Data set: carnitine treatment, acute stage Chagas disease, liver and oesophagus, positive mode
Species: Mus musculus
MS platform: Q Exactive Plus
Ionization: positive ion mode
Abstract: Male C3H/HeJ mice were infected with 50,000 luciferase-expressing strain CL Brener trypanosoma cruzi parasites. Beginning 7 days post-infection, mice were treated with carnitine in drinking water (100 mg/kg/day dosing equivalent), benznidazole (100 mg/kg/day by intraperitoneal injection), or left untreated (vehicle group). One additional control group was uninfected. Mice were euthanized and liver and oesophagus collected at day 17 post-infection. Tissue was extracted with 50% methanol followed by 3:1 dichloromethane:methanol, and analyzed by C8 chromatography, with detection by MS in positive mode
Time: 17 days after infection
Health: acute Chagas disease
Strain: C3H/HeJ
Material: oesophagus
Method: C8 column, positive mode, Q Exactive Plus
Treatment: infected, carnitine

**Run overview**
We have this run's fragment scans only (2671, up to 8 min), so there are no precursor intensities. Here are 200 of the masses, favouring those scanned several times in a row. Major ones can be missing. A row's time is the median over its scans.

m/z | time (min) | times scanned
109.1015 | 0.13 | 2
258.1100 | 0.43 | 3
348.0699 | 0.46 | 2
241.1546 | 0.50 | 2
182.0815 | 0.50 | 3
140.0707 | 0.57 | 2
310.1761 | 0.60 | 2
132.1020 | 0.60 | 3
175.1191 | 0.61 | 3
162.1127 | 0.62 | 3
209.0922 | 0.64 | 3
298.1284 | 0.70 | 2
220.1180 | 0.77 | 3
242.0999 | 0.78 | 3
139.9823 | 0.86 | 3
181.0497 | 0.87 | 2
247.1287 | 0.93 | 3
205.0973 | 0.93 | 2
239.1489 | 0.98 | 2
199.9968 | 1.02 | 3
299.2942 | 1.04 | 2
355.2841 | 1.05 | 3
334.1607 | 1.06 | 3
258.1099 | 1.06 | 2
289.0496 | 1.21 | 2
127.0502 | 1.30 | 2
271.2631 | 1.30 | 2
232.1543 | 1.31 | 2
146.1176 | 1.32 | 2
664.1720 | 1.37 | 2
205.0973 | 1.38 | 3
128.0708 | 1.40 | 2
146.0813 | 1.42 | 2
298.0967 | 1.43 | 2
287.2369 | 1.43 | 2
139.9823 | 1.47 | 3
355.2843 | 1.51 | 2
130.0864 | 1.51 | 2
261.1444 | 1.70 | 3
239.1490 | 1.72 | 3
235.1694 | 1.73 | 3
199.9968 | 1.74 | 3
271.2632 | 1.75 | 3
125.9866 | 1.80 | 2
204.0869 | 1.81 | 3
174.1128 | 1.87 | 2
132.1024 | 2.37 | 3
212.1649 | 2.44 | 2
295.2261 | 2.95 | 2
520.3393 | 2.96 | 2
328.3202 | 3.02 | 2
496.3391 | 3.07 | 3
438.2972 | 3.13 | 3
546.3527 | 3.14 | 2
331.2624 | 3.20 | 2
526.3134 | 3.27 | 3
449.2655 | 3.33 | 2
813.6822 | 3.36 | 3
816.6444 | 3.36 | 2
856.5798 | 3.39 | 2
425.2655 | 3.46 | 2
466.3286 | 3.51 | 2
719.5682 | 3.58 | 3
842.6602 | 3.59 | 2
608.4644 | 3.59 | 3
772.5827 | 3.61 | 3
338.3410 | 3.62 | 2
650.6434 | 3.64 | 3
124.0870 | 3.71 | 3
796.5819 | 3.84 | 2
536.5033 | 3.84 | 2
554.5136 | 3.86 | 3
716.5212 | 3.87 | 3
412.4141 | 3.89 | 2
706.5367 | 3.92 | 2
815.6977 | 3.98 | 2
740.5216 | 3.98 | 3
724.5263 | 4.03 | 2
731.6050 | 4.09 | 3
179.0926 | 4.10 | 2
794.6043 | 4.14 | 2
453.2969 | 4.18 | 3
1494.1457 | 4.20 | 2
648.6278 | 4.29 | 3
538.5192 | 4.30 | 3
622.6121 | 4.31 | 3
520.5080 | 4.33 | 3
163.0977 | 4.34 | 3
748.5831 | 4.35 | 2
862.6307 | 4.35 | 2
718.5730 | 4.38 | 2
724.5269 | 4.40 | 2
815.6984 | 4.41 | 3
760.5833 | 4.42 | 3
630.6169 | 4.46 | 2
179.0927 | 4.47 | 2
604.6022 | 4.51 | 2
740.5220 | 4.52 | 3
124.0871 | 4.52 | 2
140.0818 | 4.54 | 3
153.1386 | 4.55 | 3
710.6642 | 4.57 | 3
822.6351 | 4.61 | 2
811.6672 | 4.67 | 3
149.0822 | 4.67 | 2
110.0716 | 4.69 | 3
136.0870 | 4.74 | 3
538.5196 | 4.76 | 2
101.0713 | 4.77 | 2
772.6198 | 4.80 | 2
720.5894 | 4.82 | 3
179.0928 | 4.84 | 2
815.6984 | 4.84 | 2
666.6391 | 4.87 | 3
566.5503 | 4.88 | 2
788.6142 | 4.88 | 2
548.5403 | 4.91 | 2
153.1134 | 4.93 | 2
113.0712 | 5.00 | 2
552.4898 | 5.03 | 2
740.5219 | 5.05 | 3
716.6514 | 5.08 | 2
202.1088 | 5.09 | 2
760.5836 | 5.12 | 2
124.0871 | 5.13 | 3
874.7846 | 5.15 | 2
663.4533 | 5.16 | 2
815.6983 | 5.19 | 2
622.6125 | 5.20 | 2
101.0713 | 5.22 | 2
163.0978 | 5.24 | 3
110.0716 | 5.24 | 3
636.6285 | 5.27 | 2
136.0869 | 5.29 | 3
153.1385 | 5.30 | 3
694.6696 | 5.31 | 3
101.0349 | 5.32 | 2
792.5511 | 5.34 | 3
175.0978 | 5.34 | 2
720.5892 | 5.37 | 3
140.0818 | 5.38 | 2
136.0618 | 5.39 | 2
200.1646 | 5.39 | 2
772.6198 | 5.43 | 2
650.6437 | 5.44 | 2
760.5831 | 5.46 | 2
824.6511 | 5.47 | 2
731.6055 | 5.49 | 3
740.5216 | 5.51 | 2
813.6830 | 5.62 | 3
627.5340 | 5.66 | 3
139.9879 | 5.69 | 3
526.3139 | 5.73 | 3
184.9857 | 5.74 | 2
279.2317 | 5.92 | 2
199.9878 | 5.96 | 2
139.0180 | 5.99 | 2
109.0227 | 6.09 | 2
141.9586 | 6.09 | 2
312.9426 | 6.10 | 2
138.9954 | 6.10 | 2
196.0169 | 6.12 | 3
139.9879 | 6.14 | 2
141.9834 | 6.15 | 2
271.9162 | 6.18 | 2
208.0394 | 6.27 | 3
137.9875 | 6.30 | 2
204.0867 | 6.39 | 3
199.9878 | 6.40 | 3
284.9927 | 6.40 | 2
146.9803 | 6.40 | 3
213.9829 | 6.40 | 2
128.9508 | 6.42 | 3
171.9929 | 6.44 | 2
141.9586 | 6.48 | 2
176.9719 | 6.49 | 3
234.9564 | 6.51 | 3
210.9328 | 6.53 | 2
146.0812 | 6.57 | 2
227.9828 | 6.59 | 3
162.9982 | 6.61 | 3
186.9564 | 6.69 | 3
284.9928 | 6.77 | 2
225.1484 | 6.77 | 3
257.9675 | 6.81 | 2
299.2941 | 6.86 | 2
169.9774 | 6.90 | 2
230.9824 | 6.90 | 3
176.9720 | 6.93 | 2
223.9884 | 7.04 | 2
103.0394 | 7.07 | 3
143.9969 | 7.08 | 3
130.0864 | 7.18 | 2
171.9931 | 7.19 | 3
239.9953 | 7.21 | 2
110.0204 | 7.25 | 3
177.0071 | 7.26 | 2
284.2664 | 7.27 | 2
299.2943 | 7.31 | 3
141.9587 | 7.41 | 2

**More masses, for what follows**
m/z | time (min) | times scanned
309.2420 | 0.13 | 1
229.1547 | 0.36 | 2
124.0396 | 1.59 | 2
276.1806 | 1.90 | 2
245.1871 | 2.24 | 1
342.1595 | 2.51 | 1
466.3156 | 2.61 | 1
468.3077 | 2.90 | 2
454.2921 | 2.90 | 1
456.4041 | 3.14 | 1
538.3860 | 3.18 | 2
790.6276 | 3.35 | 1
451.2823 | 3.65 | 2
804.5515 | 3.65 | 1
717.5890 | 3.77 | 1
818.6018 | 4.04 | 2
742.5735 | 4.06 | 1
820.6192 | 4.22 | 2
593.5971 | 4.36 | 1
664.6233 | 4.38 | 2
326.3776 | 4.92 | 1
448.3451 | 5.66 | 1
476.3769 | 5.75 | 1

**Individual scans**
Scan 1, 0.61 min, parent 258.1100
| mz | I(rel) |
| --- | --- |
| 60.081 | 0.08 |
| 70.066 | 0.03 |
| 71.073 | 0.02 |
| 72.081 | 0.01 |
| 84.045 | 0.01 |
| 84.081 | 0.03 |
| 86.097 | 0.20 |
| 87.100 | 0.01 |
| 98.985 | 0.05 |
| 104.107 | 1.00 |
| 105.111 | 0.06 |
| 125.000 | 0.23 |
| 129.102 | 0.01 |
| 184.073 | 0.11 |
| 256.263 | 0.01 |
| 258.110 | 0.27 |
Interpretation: Putatively Glycero-3-phosphocholine (C8H20NO6P, [M+H]+): O(CC(O)CO)P(=O)([O-])OCC[N+](C)(C)C Isomers are not excluded.
Assigned peaks: 258.110 = C8H21NO6P+ (precursor); 184.073 = C5H15NO4P+; 125.000 = C2H6O4P+; 104.107 = C5H14NO+; 98.985 = H4O4P+; 86.097 = C5H12N+; 60.081 = C3H10N+

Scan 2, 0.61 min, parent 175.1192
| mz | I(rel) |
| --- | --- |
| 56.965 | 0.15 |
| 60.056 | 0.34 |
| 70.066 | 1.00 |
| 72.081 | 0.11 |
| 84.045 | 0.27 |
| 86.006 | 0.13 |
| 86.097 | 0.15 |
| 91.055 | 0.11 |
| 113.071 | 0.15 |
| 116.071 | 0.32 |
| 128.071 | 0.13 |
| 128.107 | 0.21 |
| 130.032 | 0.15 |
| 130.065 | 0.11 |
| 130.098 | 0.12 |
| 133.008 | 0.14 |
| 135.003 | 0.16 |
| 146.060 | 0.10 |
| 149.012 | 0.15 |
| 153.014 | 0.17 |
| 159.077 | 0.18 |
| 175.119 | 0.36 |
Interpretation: [M+H]+ of C6H14N4O2; best candidate, uncertain: Arginine, NC(N)=NCCCC(N)C(=O)O. (p = 0.58). Likely class: Carboxylic acids and derivatives.
Structure candidates for C6H14N4O2 [M+H]+, most likely first: Arginine, NC(N)=NCCCC(N)C(=O)O (0.58); other (0.42)
Assigned peaks: 175.119 = C6H15N4O2+ (precursor); 130.098 = C5H12N3O+; 116.071 = C5H10NO2+; 113.071 = C5H9N2O+; 86.097 = C5H12N+; 84.045 = C4H6NO+; 72.081 = C4H10N+; 70.066 = C4H8N+

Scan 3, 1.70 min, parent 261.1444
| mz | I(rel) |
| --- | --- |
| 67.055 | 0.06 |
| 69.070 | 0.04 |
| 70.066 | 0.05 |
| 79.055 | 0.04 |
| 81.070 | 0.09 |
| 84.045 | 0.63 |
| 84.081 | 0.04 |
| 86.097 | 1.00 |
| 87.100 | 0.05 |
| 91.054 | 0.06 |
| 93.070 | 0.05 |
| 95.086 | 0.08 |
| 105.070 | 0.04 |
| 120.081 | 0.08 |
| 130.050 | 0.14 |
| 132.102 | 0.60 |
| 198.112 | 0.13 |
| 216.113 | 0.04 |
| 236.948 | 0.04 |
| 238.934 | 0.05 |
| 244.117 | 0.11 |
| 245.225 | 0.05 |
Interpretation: C11H20N2O5, [M+H]+: gamma-Glutamylleucine or an isomer (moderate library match). CC(C)CC(NC(=O)CCC(N)C(=O)O)C(=O)O.
Assigned peaks: 244.117 = C11H18NO5+; 198.112 = C10H16NO3+; 132.102 = C6H14NO2+; 130.050 = C5H8NO3+; 86.097 = C5H12N+; 84.045 = C4H6NO+

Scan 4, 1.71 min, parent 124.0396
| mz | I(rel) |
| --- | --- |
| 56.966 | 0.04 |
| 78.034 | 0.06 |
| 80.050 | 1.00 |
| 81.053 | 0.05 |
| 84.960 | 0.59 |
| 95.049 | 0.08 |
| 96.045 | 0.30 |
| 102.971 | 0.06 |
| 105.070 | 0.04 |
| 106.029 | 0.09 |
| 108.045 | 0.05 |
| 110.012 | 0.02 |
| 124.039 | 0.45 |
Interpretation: [M+H]+ of C6H5NO2; best candidate, uncertain: nicotinic acid, O=C(O)c1cccnc1. (p = 0.50). Likely class: Pyridines and derivatives.
Structure candidates for C6H5NO2 [M+H]+, most likely first: nicotinic acid, O=C(O)c1cccnc1 (0.50); other (0.50)
Assigned peaks: 124.039 = C6H6NO2+ (precursor); 106.029 = C6H4NO+; 96.045 = C5H6NO+; 80.050 = C5H6N+; 78.034 = C5H4N+

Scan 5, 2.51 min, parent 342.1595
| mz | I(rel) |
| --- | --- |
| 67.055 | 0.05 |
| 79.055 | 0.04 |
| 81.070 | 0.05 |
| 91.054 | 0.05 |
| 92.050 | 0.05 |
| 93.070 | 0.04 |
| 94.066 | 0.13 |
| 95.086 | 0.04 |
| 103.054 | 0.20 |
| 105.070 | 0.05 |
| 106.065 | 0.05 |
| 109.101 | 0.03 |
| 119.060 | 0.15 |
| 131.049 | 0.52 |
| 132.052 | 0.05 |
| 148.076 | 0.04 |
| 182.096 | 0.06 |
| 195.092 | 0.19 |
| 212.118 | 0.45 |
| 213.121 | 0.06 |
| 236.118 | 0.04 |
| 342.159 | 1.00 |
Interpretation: [M+H]+ of C22H19N3O; best candidate, uncertain: N-(N,N'-diphenylcarbamimidoyl)-3-phenylprop-2-enamide, O=C(C=Cc1ccccc1)NC(=Nc1ccccc1)Nc1ccccc1. (p = 0.69). Likely class: Cinnamic acids and derivatives.
Structure candidates for C22H19N3O [M+H]+, most likely first: N-(N,N'-diphenylcarbamimidoyl)-3-phenylprop-2-enamide, O=C(C=Cc1ccccc1)NC(=Nc1ccccc1)Nc1ccccc1 (0.69); other (0.31)
Assigned peaks: 342.159 = C22H20N3O+ (precursor); 236.118 = C15H14N3+; 212.118 = C13H14N3+; 195.092 = C13H11N2+; 182.096 = C13H12N+; 148.076 = C9H10NO+; 131.049 = C9H7O+; 119.060 = C7H7N2+; 109.101 = C8H13+; 106.065 = C7H8N+; 105.070 = C8H9+; 103.054 = C8H7+; 95.086 = C7H11+; 94.066 = C6H8N+; 93.070 = C7H9+; 92.050 = C6H6N+; 91.054 = C7H7+; 81.070 = C6H9+; 79.055 = C6H7+; 67.055 = C5H7+

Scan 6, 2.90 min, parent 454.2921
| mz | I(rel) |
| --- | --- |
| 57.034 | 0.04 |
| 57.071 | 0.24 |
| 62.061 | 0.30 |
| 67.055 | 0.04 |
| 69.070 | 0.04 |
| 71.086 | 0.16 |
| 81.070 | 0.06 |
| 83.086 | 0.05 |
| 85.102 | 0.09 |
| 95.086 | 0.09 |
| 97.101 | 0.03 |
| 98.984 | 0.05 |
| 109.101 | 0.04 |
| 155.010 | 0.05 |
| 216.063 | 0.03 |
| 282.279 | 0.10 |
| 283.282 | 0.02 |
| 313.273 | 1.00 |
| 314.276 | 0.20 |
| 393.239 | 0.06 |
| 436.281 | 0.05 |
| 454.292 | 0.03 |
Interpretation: Level 3: LPE 16:0 | C21H44NO7P | [M+H]+.
Assigned peaks: 454.292 = C21H45NO7P+ (precursor); 436.281 = C21H43NO6P+; 393.239 = C19H38O6P+; 313.273 = C19H37O3+; 282.279 = C18H36NO+; 155.010 = C3H8O5P+; 98.984 = H4O4P+; 95.086 = C7H11+; 85.102 = C6H13+; 83.086 = C6H11+; 81.070 = C6H9+; 71.086 = C5H11+; 67.055 = C5H7+; 62.061 = C2H8NO+; 57.071 = C4H9+; 57.034 = C3H5O+

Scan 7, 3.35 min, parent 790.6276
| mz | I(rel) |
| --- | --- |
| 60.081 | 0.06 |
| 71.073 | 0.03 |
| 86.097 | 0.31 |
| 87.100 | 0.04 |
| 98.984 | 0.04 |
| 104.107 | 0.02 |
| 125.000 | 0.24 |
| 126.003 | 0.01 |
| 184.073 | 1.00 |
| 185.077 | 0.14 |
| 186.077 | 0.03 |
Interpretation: [M+H]+ of PC 36:0, C44H88NO8P (rule-based lipid annotation). Only the total of carbons and double bonds is known.
Assigned peaks: 184.073 = C5H15NO4P+; 125.000 = C2H6O4P+; 86.097 = C5H12N+; 60.081 = C3H10N+

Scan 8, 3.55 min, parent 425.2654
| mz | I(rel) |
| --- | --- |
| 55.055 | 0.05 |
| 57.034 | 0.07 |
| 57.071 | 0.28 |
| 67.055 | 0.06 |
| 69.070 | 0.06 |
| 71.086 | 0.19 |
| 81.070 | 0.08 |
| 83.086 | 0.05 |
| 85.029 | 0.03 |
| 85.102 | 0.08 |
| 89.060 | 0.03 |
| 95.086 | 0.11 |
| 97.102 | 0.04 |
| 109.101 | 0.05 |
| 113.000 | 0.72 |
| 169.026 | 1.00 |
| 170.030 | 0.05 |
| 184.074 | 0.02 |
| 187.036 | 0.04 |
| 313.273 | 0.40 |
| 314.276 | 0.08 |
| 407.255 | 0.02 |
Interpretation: Tentatively CCCCCCCCCCCCCCCC(=O)OCC(O)COP(=O)(O)OC or a related isomer (C20H41O7P, [M+H]+). (p = 0.68).
Assigned peaks: 313.273 = C19H37O3+; 169.026 = C4H10O5P+; 113.000 = CH6O4P+; 109.101 = C8H13+; 95.086 = C7H11+; 85.102 = C6H13+; 83.086 = C6H11+; 81.070 = C6H9+; 71.086 = C5H11+; 69.070 = C5H9+; 67.055 = C5H7+; 57.071 = C4H9+; 57.034 = C3H5O+; 55.055 = C4H7+

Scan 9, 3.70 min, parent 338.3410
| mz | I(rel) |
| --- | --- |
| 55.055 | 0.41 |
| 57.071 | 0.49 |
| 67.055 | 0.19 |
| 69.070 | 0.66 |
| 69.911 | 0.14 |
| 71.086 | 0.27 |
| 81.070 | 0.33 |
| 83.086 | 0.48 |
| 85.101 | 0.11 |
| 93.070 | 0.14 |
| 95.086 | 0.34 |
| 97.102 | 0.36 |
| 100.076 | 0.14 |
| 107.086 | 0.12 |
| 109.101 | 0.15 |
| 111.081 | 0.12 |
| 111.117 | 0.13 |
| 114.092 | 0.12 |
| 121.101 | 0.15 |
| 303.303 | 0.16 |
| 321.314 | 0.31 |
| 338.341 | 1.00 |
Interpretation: [M+H]+ of FA 22:1 amide, C22H43NO; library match, given at the level the spectrum supports. Double-bond position and branching are not determined.
Assigned peaks: 338.341 = C22H44NO+ (precursor); 321.314 = C22H41O+; 121.101 = C9H13+; 114.092 = C6H12NO+; 111.117 = C8H15+; 111.081 = C7H11O+; 109.101 = C8H13+; 107.086 = C8H11+; 100.076 = C5H10NO+; 97.102 = C7H13+; 95.086 = C7H11+; 93.070 = C7H9+; 85.101 = C6H13+; 83.086 = C6H11+; 81.070 = C6H9+; 71.086 = C5H11+; 69.070 = C5H9+; 67.055 = C5H7+; 57.071 = C4H9+; 55.055 = C4H7+

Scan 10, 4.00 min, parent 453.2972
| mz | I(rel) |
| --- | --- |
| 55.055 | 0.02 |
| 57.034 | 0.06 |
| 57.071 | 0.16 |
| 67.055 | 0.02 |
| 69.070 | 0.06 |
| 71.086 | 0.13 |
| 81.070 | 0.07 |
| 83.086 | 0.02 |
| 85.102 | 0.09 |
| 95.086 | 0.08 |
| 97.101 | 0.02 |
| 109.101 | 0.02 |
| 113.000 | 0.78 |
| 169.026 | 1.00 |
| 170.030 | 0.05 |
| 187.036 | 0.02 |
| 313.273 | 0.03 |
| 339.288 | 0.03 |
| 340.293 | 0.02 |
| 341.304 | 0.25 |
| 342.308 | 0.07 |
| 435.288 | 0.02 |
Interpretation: Tentatively CCCCCCCCCCCCCCCCCC(=O)OCC(O)COP(=O)(O)OC or a related isomer (C22H45O7P, [M+H]+). (p = 0.65). Likely class: Glycerophospholipids.
Assigned peaks: 341.304 = C21H41O3+; 169.026 = C4H10O5P+; 113.000 = CH6O4P+; 95.086 = C7H11+; 85.102 = C6H13+; 81.070 = C6H9+; 71.086 = C5H11+; 69.070 = C5H9+; 57.071 = C4H9+; 57.034 = C3H5O+

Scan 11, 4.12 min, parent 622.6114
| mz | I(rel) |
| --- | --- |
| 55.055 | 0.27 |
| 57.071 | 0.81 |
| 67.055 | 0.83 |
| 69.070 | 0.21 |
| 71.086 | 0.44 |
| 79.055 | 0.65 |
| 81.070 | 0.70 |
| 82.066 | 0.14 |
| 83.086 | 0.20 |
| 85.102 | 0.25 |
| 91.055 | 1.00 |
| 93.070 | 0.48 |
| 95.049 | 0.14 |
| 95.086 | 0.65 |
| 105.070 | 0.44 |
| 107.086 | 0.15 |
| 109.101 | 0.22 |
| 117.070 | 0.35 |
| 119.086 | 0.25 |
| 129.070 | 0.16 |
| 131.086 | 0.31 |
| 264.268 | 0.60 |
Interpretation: Level 3: Cer 18:1;O2/22:0 | C40H79NO3 | [M+H]+. Double-bond positions are not determined.
Assigned peaks: 264.268 = C18H34N+; 131.086 = C10H11+; 129.070 = C10H9+; 119.086 = C9H11+; 117.070 = C9H9+; 109.101 = C8H13+; 107.086 = C8H11+; 105.070 = C8H9+; 95.086 = C7H11+; 95.049 = C6H7O+; 93.070 = C7H9+; 91.055 = C7H7+; 85.102 = C6H13+; 83.086 = C6H11+; 82.066 = C5H8N+; 81.070 = C6H9+; 79.055 = C6H7+; 71.086 = C5H11+; 69.070 = C5H9+; 67.055 = C5H7+; 57.071 = C4H9+; 55.055 = C4H7+

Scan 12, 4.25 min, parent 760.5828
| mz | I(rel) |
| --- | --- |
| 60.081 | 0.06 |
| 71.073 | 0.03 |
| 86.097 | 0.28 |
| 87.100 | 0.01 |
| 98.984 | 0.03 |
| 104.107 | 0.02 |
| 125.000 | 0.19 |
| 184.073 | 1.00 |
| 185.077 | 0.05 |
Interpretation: Lipid: PC 34:1 (C42H82NO8P, [M+H]+). Only the total of carbons and double bonds is known.
Assigned peaks: 184.073 = C5H15NO4P+; 125.000 = C2H6O4P+; 86.097 = C5H12N+; 60.081 = C3H10N+

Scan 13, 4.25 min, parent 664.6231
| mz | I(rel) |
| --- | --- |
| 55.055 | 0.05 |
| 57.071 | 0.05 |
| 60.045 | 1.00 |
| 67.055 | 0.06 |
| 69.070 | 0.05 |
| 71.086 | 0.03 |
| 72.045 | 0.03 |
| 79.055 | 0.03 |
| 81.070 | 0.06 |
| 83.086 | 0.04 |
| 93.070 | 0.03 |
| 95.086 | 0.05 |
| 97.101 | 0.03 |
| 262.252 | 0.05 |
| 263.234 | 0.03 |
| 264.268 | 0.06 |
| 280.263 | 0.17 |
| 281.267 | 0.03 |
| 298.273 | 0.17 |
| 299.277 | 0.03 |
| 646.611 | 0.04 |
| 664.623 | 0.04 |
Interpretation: A weak lead: Cer 42:2;O3, C42H81NO4, [M+H]+. (p = 0.56).
Assigned peaks: 664.623 = C42H82NO4+ (precursor); 298.273 = C18H36NO2+; 280.263 = C18H34NO+; 264.268 = C18H34N+; 262.252 = C18H32N+; 95.086 = C7H11+; 83.086 = C6H11+; 81.070 = C6H9+; 69.070 = C5H9+; 67.055 = C5H7+; 60.045 = C2H6NO+; 57.071 = C4H9+; 55.055 = C4H7+

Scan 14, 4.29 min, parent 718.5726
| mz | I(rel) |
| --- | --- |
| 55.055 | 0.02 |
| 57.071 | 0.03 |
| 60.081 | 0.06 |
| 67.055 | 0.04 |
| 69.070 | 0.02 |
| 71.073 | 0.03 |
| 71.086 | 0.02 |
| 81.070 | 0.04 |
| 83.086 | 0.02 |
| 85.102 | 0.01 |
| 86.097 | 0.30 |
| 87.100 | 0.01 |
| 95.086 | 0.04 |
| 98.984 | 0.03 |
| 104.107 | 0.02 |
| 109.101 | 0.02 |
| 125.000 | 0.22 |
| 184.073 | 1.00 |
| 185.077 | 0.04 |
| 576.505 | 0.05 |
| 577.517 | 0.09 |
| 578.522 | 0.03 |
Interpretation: Lipid: PC O-32:1 (C40H80NO7P, [M+H]+). Sum composition; the individual chains are not resolved.
Assigned peaks: 184.073 = C5H15NO4P+; 125.000 = C2H6O4P+; 95.086 = C7H11+; 86.097 = C5H12N+; 81.070 = C6H9+; 60.081 = C3H10N+

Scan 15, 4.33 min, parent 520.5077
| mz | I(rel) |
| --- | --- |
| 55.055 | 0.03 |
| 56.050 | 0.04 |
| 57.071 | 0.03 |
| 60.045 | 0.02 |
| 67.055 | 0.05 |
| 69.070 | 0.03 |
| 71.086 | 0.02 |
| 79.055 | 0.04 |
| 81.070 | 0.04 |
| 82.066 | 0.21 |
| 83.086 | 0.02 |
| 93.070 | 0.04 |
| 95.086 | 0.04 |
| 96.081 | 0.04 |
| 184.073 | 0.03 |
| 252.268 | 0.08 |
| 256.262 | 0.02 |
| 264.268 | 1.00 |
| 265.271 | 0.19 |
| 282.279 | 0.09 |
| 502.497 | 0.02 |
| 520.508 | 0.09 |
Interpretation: [M+H-H2O]+ of Cer 18:1;O2/16:0, C34H67NO3 (rule-based lipid annotation).
Assigned peaks: 520.508 = C34H66NO2+ (precursor); 282.279 = C18H36NO+; 264.268 = C18H34N+; 252.268 = C17H34N+; 96.081 = C6H10N+; 95.086 = C7H11+; 82.066 = C5H8N+; 81.070 = C6H9+; 67.055 = C5H7+; 56.050 = C3H6N+

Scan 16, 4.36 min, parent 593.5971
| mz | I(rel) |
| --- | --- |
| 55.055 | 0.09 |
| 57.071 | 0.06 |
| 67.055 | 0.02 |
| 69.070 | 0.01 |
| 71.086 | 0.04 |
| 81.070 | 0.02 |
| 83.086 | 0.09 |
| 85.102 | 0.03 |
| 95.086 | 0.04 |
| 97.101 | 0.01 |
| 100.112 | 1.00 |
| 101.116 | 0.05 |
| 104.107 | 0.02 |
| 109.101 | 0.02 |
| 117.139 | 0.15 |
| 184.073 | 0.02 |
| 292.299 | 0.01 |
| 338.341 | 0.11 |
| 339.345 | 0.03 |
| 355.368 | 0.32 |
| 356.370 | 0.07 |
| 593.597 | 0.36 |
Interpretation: Tentatively N-[6-(hexadecanoylamino)hexyl]hexadecanamide, CCCCCCCCCCCCCCCC(=O)NCCCCCCNC(=O)CCCCCCCCCCCCCCC or a related isomer (C38H76N2O2, [M+H]+). (p = 0.54). Likely class: Fatty Acyls.
Assigned peaks: 593.597 = C38H77N2O2+ (precursor); 355.368 = C22H47N2O+; 338.341 = C22H44NO+; 117.139 = C6H17N2+; 100.112 = C6H14N+; 95.086 = C7H11+; 83.086 = C6H11+; 57.071 = C4H9+; 55.055 = C4H7+

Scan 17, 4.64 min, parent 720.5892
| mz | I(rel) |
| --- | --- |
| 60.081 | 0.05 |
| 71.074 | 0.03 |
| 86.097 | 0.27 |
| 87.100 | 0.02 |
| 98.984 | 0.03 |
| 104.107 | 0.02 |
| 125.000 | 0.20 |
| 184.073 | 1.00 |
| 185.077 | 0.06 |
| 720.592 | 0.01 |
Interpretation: ether phosphatidylcholine; PC O-32:0; C40H82NO7P; [M+H]+. Sum composition; the individual chains are not resolved.
Assigned peaks: 720.592 = C40H83NO7P+ (precursor); 184.073 = C5H15NO4P+; 125.000 = C2H6O4P+; 86.097 = C5H12N+; 60.081 = C3H10N+

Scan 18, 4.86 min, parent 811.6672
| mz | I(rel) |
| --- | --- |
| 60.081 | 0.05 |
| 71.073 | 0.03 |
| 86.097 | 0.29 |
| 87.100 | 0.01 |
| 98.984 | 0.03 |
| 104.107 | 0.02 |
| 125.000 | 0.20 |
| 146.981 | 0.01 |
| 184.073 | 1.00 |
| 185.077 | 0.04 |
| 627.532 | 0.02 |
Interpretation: sphingomyelin; SM 42:3;O2; C47H91N2O6P; [M+H]+. Sum composition; the individual chains are not resolved.
Assigned peaks: 184.073 = C5H15NO4P+; 125.000 = C2H6O4P+; 86.097 = C5H12N+; 60.081 = C3H10N+

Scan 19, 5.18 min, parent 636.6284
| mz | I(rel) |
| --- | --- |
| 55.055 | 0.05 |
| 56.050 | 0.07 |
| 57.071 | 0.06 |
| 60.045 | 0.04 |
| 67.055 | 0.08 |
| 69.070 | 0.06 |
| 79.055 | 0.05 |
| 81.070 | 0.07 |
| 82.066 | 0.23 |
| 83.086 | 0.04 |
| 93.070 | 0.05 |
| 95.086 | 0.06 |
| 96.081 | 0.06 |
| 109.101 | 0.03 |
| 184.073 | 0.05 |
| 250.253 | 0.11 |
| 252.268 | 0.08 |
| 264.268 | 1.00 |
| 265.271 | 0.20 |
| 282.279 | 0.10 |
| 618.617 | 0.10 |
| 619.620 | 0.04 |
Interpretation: Level 3: Cer 18:1;O2/23:0 | C41H81NO3 | [M+H]+.
Assigned peaks: 618.617 = C41H80NO2+; 282.279 = C18H36NO+; 264.268 = C18H34N+; 252.268 = C17H34N+; 250.253 = C17H32N+; 96.081 = C6H10N+; 95.086 = C7H11+; 93.070 = C7H9+; 83.086 = C6H11+; 82.066 = C5H8N+; 81.070 = C6H9+; 79.055 = C6H7+; 69.070 = C5H9+; 67.055 = C5H7+; 57.071 = C4H9+; 56.050 = C3H6N+; 55.055 = C4H7+

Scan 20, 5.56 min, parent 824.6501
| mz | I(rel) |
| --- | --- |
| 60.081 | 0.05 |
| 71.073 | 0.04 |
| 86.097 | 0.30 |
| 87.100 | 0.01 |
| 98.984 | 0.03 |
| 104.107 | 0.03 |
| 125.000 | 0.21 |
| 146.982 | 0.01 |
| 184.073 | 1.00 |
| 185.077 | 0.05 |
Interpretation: ether phosphatidylcholine; PC O-40:4; C48H90NO7P; [M+H]+. Only the total of carbons and double bonds is known.
Assigned peaks: 184.073 = C5H15NO4P+; 125.000 = C2H6O4P+; 86.097 = C5H12N+; 60.081 = C3H10N+

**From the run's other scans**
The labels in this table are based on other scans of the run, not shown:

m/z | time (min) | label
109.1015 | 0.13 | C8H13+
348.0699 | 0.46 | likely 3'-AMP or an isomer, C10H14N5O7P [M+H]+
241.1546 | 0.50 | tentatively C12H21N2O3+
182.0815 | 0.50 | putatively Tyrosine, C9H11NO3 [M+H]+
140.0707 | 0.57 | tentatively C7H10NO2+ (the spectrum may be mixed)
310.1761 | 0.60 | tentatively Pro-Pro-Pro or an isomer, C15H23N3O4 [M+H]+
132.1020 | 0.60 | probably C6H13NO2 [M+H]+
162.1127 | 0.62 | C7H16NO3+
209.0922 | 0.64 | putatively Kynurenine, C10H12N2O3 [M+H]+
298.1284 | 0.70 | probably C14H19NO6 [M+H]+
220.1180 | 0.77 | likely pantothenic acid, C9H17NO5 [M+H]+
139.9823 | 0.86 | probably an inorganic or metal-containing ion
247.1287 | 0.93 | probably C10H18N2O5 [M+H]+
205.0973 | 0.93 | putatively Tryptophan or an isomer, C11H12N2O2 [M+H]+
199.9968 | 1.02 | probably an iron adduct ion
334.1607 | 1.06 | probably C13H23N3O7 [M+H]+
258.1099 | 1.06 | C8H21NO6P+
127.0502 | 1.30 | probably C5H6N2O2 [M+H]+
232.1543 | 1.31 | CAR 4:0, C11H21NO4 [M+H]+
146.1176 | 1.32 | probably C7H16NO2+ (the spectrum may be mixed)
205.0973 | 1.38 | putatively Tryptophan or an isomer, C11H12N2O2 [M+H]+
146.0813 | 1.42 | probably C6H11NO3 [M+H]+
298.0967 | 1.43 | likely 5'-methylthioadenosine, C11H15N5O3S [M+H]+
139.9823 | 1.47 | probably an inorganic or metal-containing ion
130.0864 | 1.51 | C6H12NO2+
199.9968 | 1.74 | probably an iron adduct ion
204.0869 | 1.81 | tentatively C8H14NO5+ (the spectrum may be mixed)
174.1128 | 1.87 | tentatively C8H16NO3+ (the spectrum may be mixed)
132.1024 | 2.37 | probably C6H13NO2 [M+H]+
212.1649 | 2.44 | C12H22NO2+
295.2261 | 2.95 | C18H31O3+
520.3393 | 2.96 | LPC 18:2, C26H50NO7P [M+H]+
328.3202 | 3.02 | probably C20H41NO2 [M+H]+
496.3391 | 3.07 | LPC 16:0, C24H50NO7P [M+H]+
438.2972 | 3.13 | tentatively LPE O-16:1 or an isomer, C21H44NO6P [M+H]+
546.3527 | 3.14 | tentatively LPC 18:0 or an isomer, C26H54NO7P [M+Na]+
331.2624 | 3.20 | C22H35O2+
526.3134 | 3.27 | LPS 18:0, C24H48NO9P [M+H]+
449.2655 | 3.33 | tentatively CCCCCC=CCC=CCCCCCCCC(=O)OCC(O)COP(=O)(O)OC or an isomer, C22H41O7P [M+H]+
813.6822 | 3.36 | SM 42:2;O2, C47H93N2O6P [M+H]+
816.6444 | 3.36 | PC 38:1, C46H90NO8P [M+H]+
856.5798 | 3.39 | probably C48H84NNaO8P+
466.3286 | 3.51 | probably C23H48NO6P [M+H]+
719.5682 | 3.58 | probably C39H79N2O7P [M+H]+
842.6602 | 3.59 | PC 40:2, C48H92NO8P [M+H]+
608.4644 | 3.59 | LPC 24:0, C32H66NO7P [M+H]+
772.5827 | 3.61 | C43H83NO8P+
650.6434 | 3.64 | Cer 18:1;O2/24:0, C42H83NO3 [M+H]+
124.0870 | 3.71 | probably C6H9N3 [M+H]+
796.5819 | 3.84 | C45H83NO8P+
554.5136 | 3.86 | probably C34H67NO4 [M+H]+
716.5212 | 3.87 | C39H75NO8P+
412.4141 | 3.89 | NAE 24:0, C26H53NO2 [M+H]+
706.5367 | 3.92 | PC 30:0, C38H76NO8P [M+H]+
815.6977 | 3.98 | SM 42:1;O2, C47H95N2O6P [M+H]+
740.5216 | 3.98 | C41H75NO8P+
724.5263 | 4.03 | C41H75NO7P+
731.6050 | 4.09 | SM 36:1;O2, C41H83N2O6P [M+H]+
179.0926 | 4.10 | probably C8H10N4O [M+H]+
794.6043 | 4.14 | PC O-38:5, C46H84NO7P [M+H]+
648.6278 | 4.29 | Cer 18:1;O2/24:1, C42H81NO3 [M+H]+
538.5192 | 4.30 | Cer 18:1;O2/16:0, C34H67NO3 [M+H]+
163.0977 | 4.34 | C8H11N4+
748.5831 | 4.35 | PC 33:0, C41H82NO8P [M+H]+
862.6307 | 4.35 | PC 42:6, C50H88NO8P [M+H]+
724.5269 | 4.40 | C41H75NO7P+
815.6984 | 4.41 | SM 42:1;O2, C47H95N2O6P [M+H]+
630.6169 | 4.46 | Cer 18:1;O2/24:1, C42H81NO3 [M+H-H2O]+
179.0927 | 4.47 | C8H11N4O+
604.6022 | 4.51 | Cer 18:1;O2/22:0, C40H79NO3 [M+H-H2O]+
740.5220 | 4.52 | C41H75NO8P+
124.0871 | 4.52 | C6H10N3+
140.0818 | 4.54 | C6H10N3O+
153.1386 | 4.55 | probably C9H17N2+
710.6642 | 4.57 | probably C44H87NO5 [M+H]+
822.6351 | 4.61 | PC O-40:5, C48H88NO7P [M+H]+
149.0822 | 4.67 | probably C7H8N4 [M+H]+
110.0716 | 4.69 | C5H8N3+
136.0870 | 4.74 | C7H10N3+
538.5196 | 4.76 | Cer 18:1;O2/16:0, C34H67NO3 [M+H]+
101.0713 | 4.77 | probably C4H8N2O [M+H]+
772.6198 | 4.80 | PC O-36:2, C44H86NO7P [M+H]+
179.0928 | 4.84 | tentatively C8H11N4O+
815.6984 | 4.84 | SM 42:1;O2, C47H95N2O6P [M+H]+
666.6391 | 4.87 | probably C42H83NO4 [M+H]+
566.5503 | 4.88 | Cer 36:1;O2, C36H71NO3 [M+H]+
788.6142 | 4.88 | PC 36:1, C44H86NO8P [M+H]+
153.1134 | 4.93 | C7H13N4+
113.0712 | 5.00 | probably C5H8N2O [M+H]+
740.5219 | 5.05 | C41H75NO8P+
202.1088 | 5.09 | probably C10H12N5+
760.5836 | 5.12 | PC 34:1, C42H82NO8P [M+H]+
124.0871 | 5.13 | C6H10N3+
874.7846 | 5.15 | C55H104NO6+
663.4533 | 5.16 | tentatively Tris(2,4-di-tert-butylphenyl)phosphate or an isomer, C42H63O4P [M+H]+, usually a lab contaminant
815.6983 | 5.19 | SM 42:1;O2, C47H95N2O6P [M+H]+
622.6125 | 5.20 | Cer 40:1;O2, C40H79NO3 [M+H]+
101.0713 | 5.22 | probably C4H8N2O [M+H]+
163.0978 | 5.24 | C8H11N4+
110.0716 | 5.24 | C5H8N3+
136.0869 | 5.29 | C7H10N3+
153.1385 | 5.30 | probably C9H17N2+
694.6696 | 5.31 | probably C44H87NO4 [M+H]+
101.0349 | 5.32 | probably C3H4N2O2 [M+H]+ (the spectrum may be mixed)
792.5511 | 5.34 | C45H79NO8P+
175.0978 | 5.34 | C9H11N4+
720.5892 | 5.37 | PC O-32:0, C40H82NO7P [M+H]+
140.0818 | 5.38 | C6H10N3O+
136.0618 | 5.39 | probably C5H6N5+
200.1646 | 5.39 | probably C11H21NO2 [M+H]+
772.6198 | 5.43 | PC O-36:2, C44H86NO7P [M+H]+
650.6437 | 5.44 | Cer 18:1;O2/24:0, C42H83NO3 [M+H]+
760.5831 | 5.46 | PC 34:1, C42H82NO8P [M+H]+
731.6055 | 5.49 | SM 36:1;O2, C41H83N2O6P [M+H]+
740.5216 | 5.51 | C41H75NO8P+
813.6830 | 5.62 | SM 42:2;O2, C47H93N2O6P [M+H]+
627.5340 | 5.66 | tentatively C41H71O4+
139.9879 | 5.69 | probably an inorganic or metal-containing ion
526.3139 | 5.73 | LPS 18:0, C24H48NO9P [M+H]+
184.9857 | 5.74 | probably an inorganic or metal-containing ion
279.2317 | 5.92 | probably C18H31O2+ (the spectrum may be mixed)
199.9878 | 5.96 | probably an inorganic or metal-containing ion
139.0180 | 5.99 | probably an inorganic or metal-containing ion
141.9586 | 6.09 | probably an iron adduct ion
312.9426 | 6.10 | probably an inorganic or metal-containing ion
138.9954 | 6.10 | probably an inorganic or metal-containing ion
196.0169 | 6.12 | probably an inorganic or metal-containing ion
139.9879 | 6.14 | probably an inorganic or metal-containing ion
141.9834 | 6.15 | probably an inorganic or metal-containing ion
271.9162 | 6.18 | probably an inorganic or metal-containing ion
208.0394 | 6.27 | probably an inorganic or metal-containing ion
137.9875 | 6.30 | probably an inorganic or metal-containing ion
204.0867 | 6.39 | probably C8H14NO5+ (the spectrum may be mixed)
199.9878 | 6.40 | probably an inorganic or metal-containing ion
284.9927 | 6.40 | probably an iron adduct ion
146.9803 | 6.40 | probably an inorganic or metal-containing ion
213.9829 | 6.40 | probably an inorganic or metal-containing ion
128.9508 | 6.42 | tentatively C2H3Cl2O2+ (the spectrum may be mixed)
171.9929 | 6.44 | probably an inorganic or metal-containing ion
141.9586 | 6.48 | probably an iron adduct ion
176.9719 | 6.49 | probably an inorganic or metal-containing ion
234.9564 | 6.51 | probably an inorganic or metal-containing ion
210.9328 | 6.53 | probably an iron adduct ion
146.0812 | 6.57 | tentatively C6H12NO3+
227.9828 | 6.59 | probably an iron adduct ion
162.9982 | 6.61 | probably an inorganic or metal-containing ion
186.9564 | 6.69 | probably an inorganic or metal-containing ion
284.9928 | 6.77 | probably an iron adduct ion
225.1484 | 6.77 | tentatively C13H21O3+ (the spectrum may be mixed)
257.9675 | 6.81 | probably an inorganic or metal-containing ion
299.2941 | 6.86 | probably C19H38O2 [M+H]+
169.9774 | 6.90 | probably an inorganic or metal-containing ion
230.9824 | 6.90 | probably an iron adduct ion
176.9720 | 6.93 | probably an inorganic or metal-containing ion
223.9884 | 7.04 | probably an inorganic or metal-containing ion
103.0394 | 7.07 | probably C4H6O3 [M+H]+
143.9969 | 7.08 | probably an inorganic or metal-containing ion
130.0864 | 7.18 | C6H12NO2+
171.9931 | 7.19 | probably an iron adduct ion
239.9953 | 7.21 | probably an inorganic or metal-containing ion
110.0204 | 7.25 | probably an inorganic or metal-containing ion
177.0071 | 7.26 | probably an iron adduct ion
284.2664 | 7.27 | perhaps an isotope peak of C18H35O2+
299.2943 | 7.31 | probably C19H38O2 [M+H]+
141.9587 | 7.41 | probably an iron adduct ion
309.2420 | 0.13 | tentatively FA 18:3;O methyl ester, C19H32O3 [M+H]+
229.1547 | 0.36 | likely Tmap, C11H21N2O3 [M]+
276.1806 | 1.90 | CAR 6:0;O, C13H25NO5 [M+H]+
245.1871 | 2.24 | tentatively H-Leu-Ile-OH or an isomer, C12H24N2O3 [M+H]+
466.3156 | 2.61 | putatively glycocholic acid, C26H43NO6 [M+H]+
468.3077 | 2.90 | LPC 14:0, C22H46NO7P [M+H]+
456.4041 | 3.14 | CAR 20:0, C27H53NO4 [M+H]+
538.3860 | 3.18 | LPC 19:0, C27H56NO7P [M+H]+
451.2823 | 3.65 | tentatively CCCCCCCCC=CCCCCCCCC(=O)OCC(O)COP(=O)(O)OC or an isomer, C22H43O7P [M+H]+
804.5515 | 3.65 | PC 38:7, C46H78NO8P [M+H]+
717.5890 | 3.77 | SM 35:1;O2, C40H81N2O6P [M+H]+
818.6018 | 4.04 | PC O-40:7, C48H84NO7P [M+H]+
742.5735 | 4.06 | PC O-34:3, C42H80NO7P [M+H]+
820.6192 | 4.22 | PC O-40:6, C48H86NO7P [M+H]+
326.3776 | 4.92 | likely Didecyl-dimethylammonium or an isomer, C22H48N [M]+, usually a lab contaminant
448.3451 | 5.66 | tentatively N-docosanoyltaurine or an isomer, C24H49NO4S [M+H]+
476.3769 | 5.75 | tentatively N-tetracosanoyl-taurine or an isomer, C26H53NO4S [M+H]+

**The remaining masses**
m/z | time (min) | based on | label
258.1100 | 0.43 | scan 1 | putatively Glycero-3-phosphocholine, C8H20NO6P [M+H]+
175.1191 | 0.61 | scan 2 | tentatively Arginine, C6H14N4O2 [M+H]+
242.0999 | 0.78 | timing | probably [M+Na]+ of the molecule that gives 220.1180 (likely pantothenic acid)
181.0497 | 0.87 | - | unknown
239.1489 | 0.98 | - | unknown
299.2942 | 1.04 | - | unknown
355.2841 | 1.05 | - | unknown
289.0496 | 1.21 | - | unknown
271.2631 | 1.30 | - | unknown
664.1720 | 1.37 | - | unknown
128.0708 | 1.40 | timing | probably [M+H-H2O]+ of the molecule that gives 146.0813 (C6H11NO3)
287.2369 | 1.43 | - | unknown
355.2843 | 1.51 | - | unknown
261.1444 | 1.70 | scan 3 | tentatively gamma-Glutamylleucine or an isomer, C11H20N2O5 [M+H]+
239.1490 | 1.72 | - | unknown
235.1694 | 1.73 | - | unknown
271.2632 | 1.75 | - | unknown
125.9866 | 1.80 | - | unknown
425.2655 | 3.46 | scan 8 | tentatively CCCCCCCCCCCCCCCC(=O)OCC(O)COP(=O)(O)OC or an isomer, C20H41O7P [M+H]+
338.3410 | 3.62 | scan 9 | putatively FA 22:1 amide, C22H43NO [M+H]+, usually a lab contaminant
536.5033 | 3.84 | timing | probably [M+H-H2O]+ of the molecule that gives 554.5136 (C34H67NO4)
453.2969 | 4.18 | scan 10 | tentatively CCCCCCCCCCCCCCCCCC(=O)OCC(O)COP(=O)(O)OC or an isomer, C22H45O7P [M+H]+
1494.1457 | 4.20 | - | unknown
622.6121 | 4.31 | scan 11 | Cer 18:1;O2/22:0, C40H79NO3 [M+H]+
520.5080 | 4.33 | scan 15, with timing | probably [M+H-H2O]+ of the molecule that gives 538.5192 (Cer 18:1;O2/16:0)
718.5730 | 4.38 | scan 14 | PC O-32:1, C40H80NO7P [M+H]+
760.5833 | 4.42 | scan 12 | PC 34:1, C42H82NO8P [M+H]+
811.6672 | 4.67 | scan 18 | SM 42:3;O2, C47H91N2O6P [M+H]+
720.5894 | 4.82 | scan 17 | PC O-32:0, C40H82NO7P [M+H]+
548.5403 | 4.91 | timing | probably [M+H-H2O]+ of the molecule that gives 566.5503 (Cer 36:1;O2)
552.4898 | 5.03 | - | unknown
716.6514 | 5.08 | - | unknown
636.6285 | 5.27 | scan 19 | Cer 18:1;O2/23:0, C41H81NO3 [M+H]+
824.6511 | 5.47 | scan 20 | PC O-40:4, C48H90NO7P [M+H]+
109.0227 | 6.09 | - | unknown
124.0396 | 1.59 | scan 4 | tentatively nicotinic acid, C6H5NO2 [M+H]+
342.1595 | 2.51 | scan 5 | tentatively N-(N,N'-diphenylcarbamimidoyl)-3-phenylprop-2-enamide, C22H19N3O [M+H]+
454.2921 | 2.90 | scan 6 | LPE 16:0, C21H44NO7P [M+H]+
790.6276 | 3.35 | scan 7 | PC 36:0, C44H88NO8P [M+H]+
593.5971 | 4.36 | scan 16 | tentatively N-[6-(hexadecanoylamino)hexyl]hexadecanamide or an isomer, C38H76N2O2 [M+H]+, usually a lab contaminant
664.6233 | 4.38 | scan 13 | tentatively Cer 42:2;O3, C42H81NO4 [M+H]+

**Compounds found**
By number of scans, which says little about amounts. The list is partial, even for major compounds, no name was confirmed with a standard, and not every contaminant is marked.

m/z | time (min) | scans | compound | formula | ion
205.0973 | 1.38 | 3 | putatively Tryptophan or an isomer | C11H12N2O2 | [M+H]+
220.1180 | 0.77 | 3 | likely pantothenic acid | C9H17NO5 | [M+H]+
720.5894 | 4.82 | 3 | PC O-32:0 | C40H82NO7P | [M+H]+
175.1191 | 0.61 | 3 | tentatively Arginine | C6H14N4O2 | [M+H]+
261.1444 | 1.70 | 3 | tentatively gamma-Glutamylleucine or an isomer | C11H20N2O5 | [M+H]+
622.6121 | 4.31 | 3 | Cer 18:1;O2/22:0 | C40H79NO3 | [M+H]+
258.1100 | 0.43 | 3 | putatively Glycero-3-phosphocholine | C8H20NO6P | [M+H]+
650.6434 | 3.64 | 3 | Cer 18:1;O2/24:0 | C42H83NO3 | [M+H]+
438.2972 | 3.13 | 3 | tentatively LPE O-16:1 or an isomer | C21H44NO6P | [M+H]+
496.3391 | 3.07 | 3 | LPC 16:0 | C24H50NO7P | [M+H]+
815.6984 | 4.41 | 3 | SM 42:1;O2 | C47H95N2O6P | [M+H]+
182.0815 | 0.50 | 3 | putatively Tyrosine | C9H11NO3 | [M+H]+
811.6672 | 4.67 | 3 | SM 42:3;O2 | C47H91N2O6P | [M+H]+
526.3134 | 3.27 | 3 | LPS 18:0 | C24H48NO9P | [M+H]+
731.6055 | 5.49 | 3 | SM 36:1;O2 | C41H83N2O6P | [M+H]+
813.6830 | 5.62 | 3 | SM 42:2;O2 | C47H93N2O6P | [M+H]+
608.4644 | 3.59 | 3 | LPC 24:0 | C32H66NO7P | [M+H]+
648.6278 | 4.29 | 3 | Cer 18:1;O2/24:1 | C42H81NO3 | [M+H]+
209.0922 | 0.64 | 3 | putatively Kynurenine | C10H12N2O3 | [M+H]+
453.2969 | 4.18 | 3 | tentatively CCCCCCCCCCCCCCCCCC(=O)OCC(O)COP(=O)(O)OC or an isomer | C22H45O7P | [M+H]+
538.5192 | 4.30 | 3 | Cer 18:1;O2/16:0 | C34H67NO3 | [M+H]+
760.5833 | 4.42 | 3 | PC 34:1 | C42H82NO8P | [M+H]+
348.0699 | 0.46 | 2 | likely 3'-AMP or an isomer | C10H14N5O7P | [M+H]+
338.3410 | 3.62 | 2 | putatively FA 22:1 amide, usually a lab contaminant | C22H43NO | [M+H]+
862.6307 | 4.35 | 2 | PC 42:6 | C50H88NO8P | [M+H]+
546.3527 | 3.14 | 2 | tentatively LPC 18:0 or an isomer | C26H54NO7P | [M+Na]+
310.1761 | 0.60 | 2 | tentatively Pro-Pro-Pro or an isomer | C15H23N3O4 | [M+H]+
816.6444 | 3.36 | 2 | PC 38:1 | C46H90NO8P | [M+H]+
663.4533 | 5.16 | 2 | tentatively Tris(2,4-di-tert-butylphenyl)phosphate or an isomer, usually a lab contaminant | C42H63O4P | [M+H]+
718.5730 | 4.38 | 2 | PC O-32:1 | C40H80NO7P | [M+H]+
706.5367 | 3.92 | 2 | PC 30:0 | C38H76NO8P | [M+H]+
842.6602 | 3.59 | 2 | PC 40:2 | C48H92NO8P | [M+H]+
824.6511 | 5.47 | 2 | PC O-40:4 | C48H90NO7P | [M+H]+
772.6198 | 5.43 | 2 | PC O-36:2 | C44H86NO7P | [M+H]+
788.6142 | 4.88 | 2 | PC 36:1 | C44H86NO8P | [M+H]+
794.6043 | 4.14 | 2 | PC O-38:5 | C46H84NO7P | [M+H]+
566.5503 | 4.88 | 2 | Cer 36:1;O2 | C36H71NO3 | [M+H]+
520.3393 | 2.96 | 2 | LPC 18:2 | C26H50NO7P | [M+H]+
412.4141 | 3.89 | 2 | NAE 24:0 | C26H53NO2 | [M+H]+
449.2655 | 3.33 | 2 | tentatively CCCCCC=CCC=CCCCCCCCC(=O)OCC(O)COP(=O)(O)OC or an isomer | C22H41O7P | [M+H]+
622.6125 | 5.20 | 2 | Cer 40:1;O2 | C40H79NO3 | [M+H]+
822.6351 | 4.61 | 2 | PC O-40:5 | C48H88NO7P | [M+H]+
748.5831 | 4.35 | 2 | PC 33:0 | C41H82NO8P | [M+H]+
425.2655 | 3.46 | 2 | tentatively CCCCCCCCCCCCCCCC(=O)OCC(O)COP(=O)(O)OC or an isomer | C20H41O7P | [M+H]+
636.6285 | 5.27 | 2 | Cer 18:1;O2/23:0 | C41H81NO3 | [M+H]+
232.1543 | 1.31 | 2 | CAR 4:0 | C11H21NO4 | [M+H]+
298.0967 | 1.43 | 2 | likely 5'-methylthioadenosine | C11H15N5O3S | [M+H]+
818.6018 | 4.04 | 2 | PC O-40:7 | C48H84NO7P | [M+H]+
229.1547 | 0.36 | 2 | likely Tmap | C11H21N2O3 | [M]+
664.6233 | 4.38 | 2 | tentatively Cer 42:2;O3 | C42H81NO4 | [M+H]+
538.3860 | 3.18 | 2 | LPC 19:0 | C27H56NO7P | [M+H]+
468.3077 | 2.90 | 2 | LPC 14:0 | C22H46NO7P | [M+H]+
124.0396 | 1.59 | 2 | tentatively nicotinic acid | C6H5NO2 | [M+H]+
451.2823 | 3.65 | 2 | tentatively CCCCCCCCC=CCCCCCCCC(=O)OCC(O)COP(=O)(O)OC or an isomer | C22H43O7P | [M+H]+
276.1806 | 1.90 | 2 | CAR 6:0;O | C13H25NO5 | [M+H]+
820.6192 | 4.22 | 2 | PC O-40:6 | C48H86NO7P | [M+H]+
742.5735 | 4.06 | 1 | PC O-34:3 | C42H80NO7P | [M+H]+
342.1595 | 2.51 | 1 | tentatively N-(N,N'-diphenylcarbamimidoyl)-3-phenylprop-2-enamide | C22H19N3O | [M+H]+
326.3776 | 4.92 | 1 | likely Didecyl-dimethylammonium or an isomer, usually a lab contaminant | C22H48N | [M]+
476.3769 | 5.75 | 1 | tentatively N-tetracosanoyl-taurine or an isomer | C26H53NO4S | [M+H]+
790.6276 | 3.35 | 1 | PC 36:0 | C44H88NO8P | [M+H]+
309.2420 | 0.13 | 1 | tentatively FA 18:3;O methyl ester | C19H32O3 | [M+H]+
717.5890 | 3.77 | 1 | SM 35:1;O2 | C40H81N2O6P | [M+H]+
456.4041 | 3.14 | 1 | CAR 20:0 | C27H53NO4 | [M+H]+
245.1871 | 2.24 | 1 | tentatively H-Leu-Ile-OH or an isomer | C12H24N2O3 | [M+H]+
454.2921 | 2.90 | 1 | LPE 16:0 | C21H44NO7P | [M+H]+
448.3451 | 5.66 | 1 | tentatively N-docosanoyltaurine or an isomer | C24H49NO4S | [M+H]+
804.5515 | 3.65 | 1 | PC 38:7 | C46H78NO8P | [M+H]+
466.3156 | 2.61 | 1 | putatively glycocholic acid | C26H43NO6 | [M+H]+
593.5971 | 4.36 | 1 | tentatively N-[6-(hexadecanoylamino)hexyl]hexadecanamide or an isomer, usually a lab contaminant | C38H76N2O2 | [M+H]+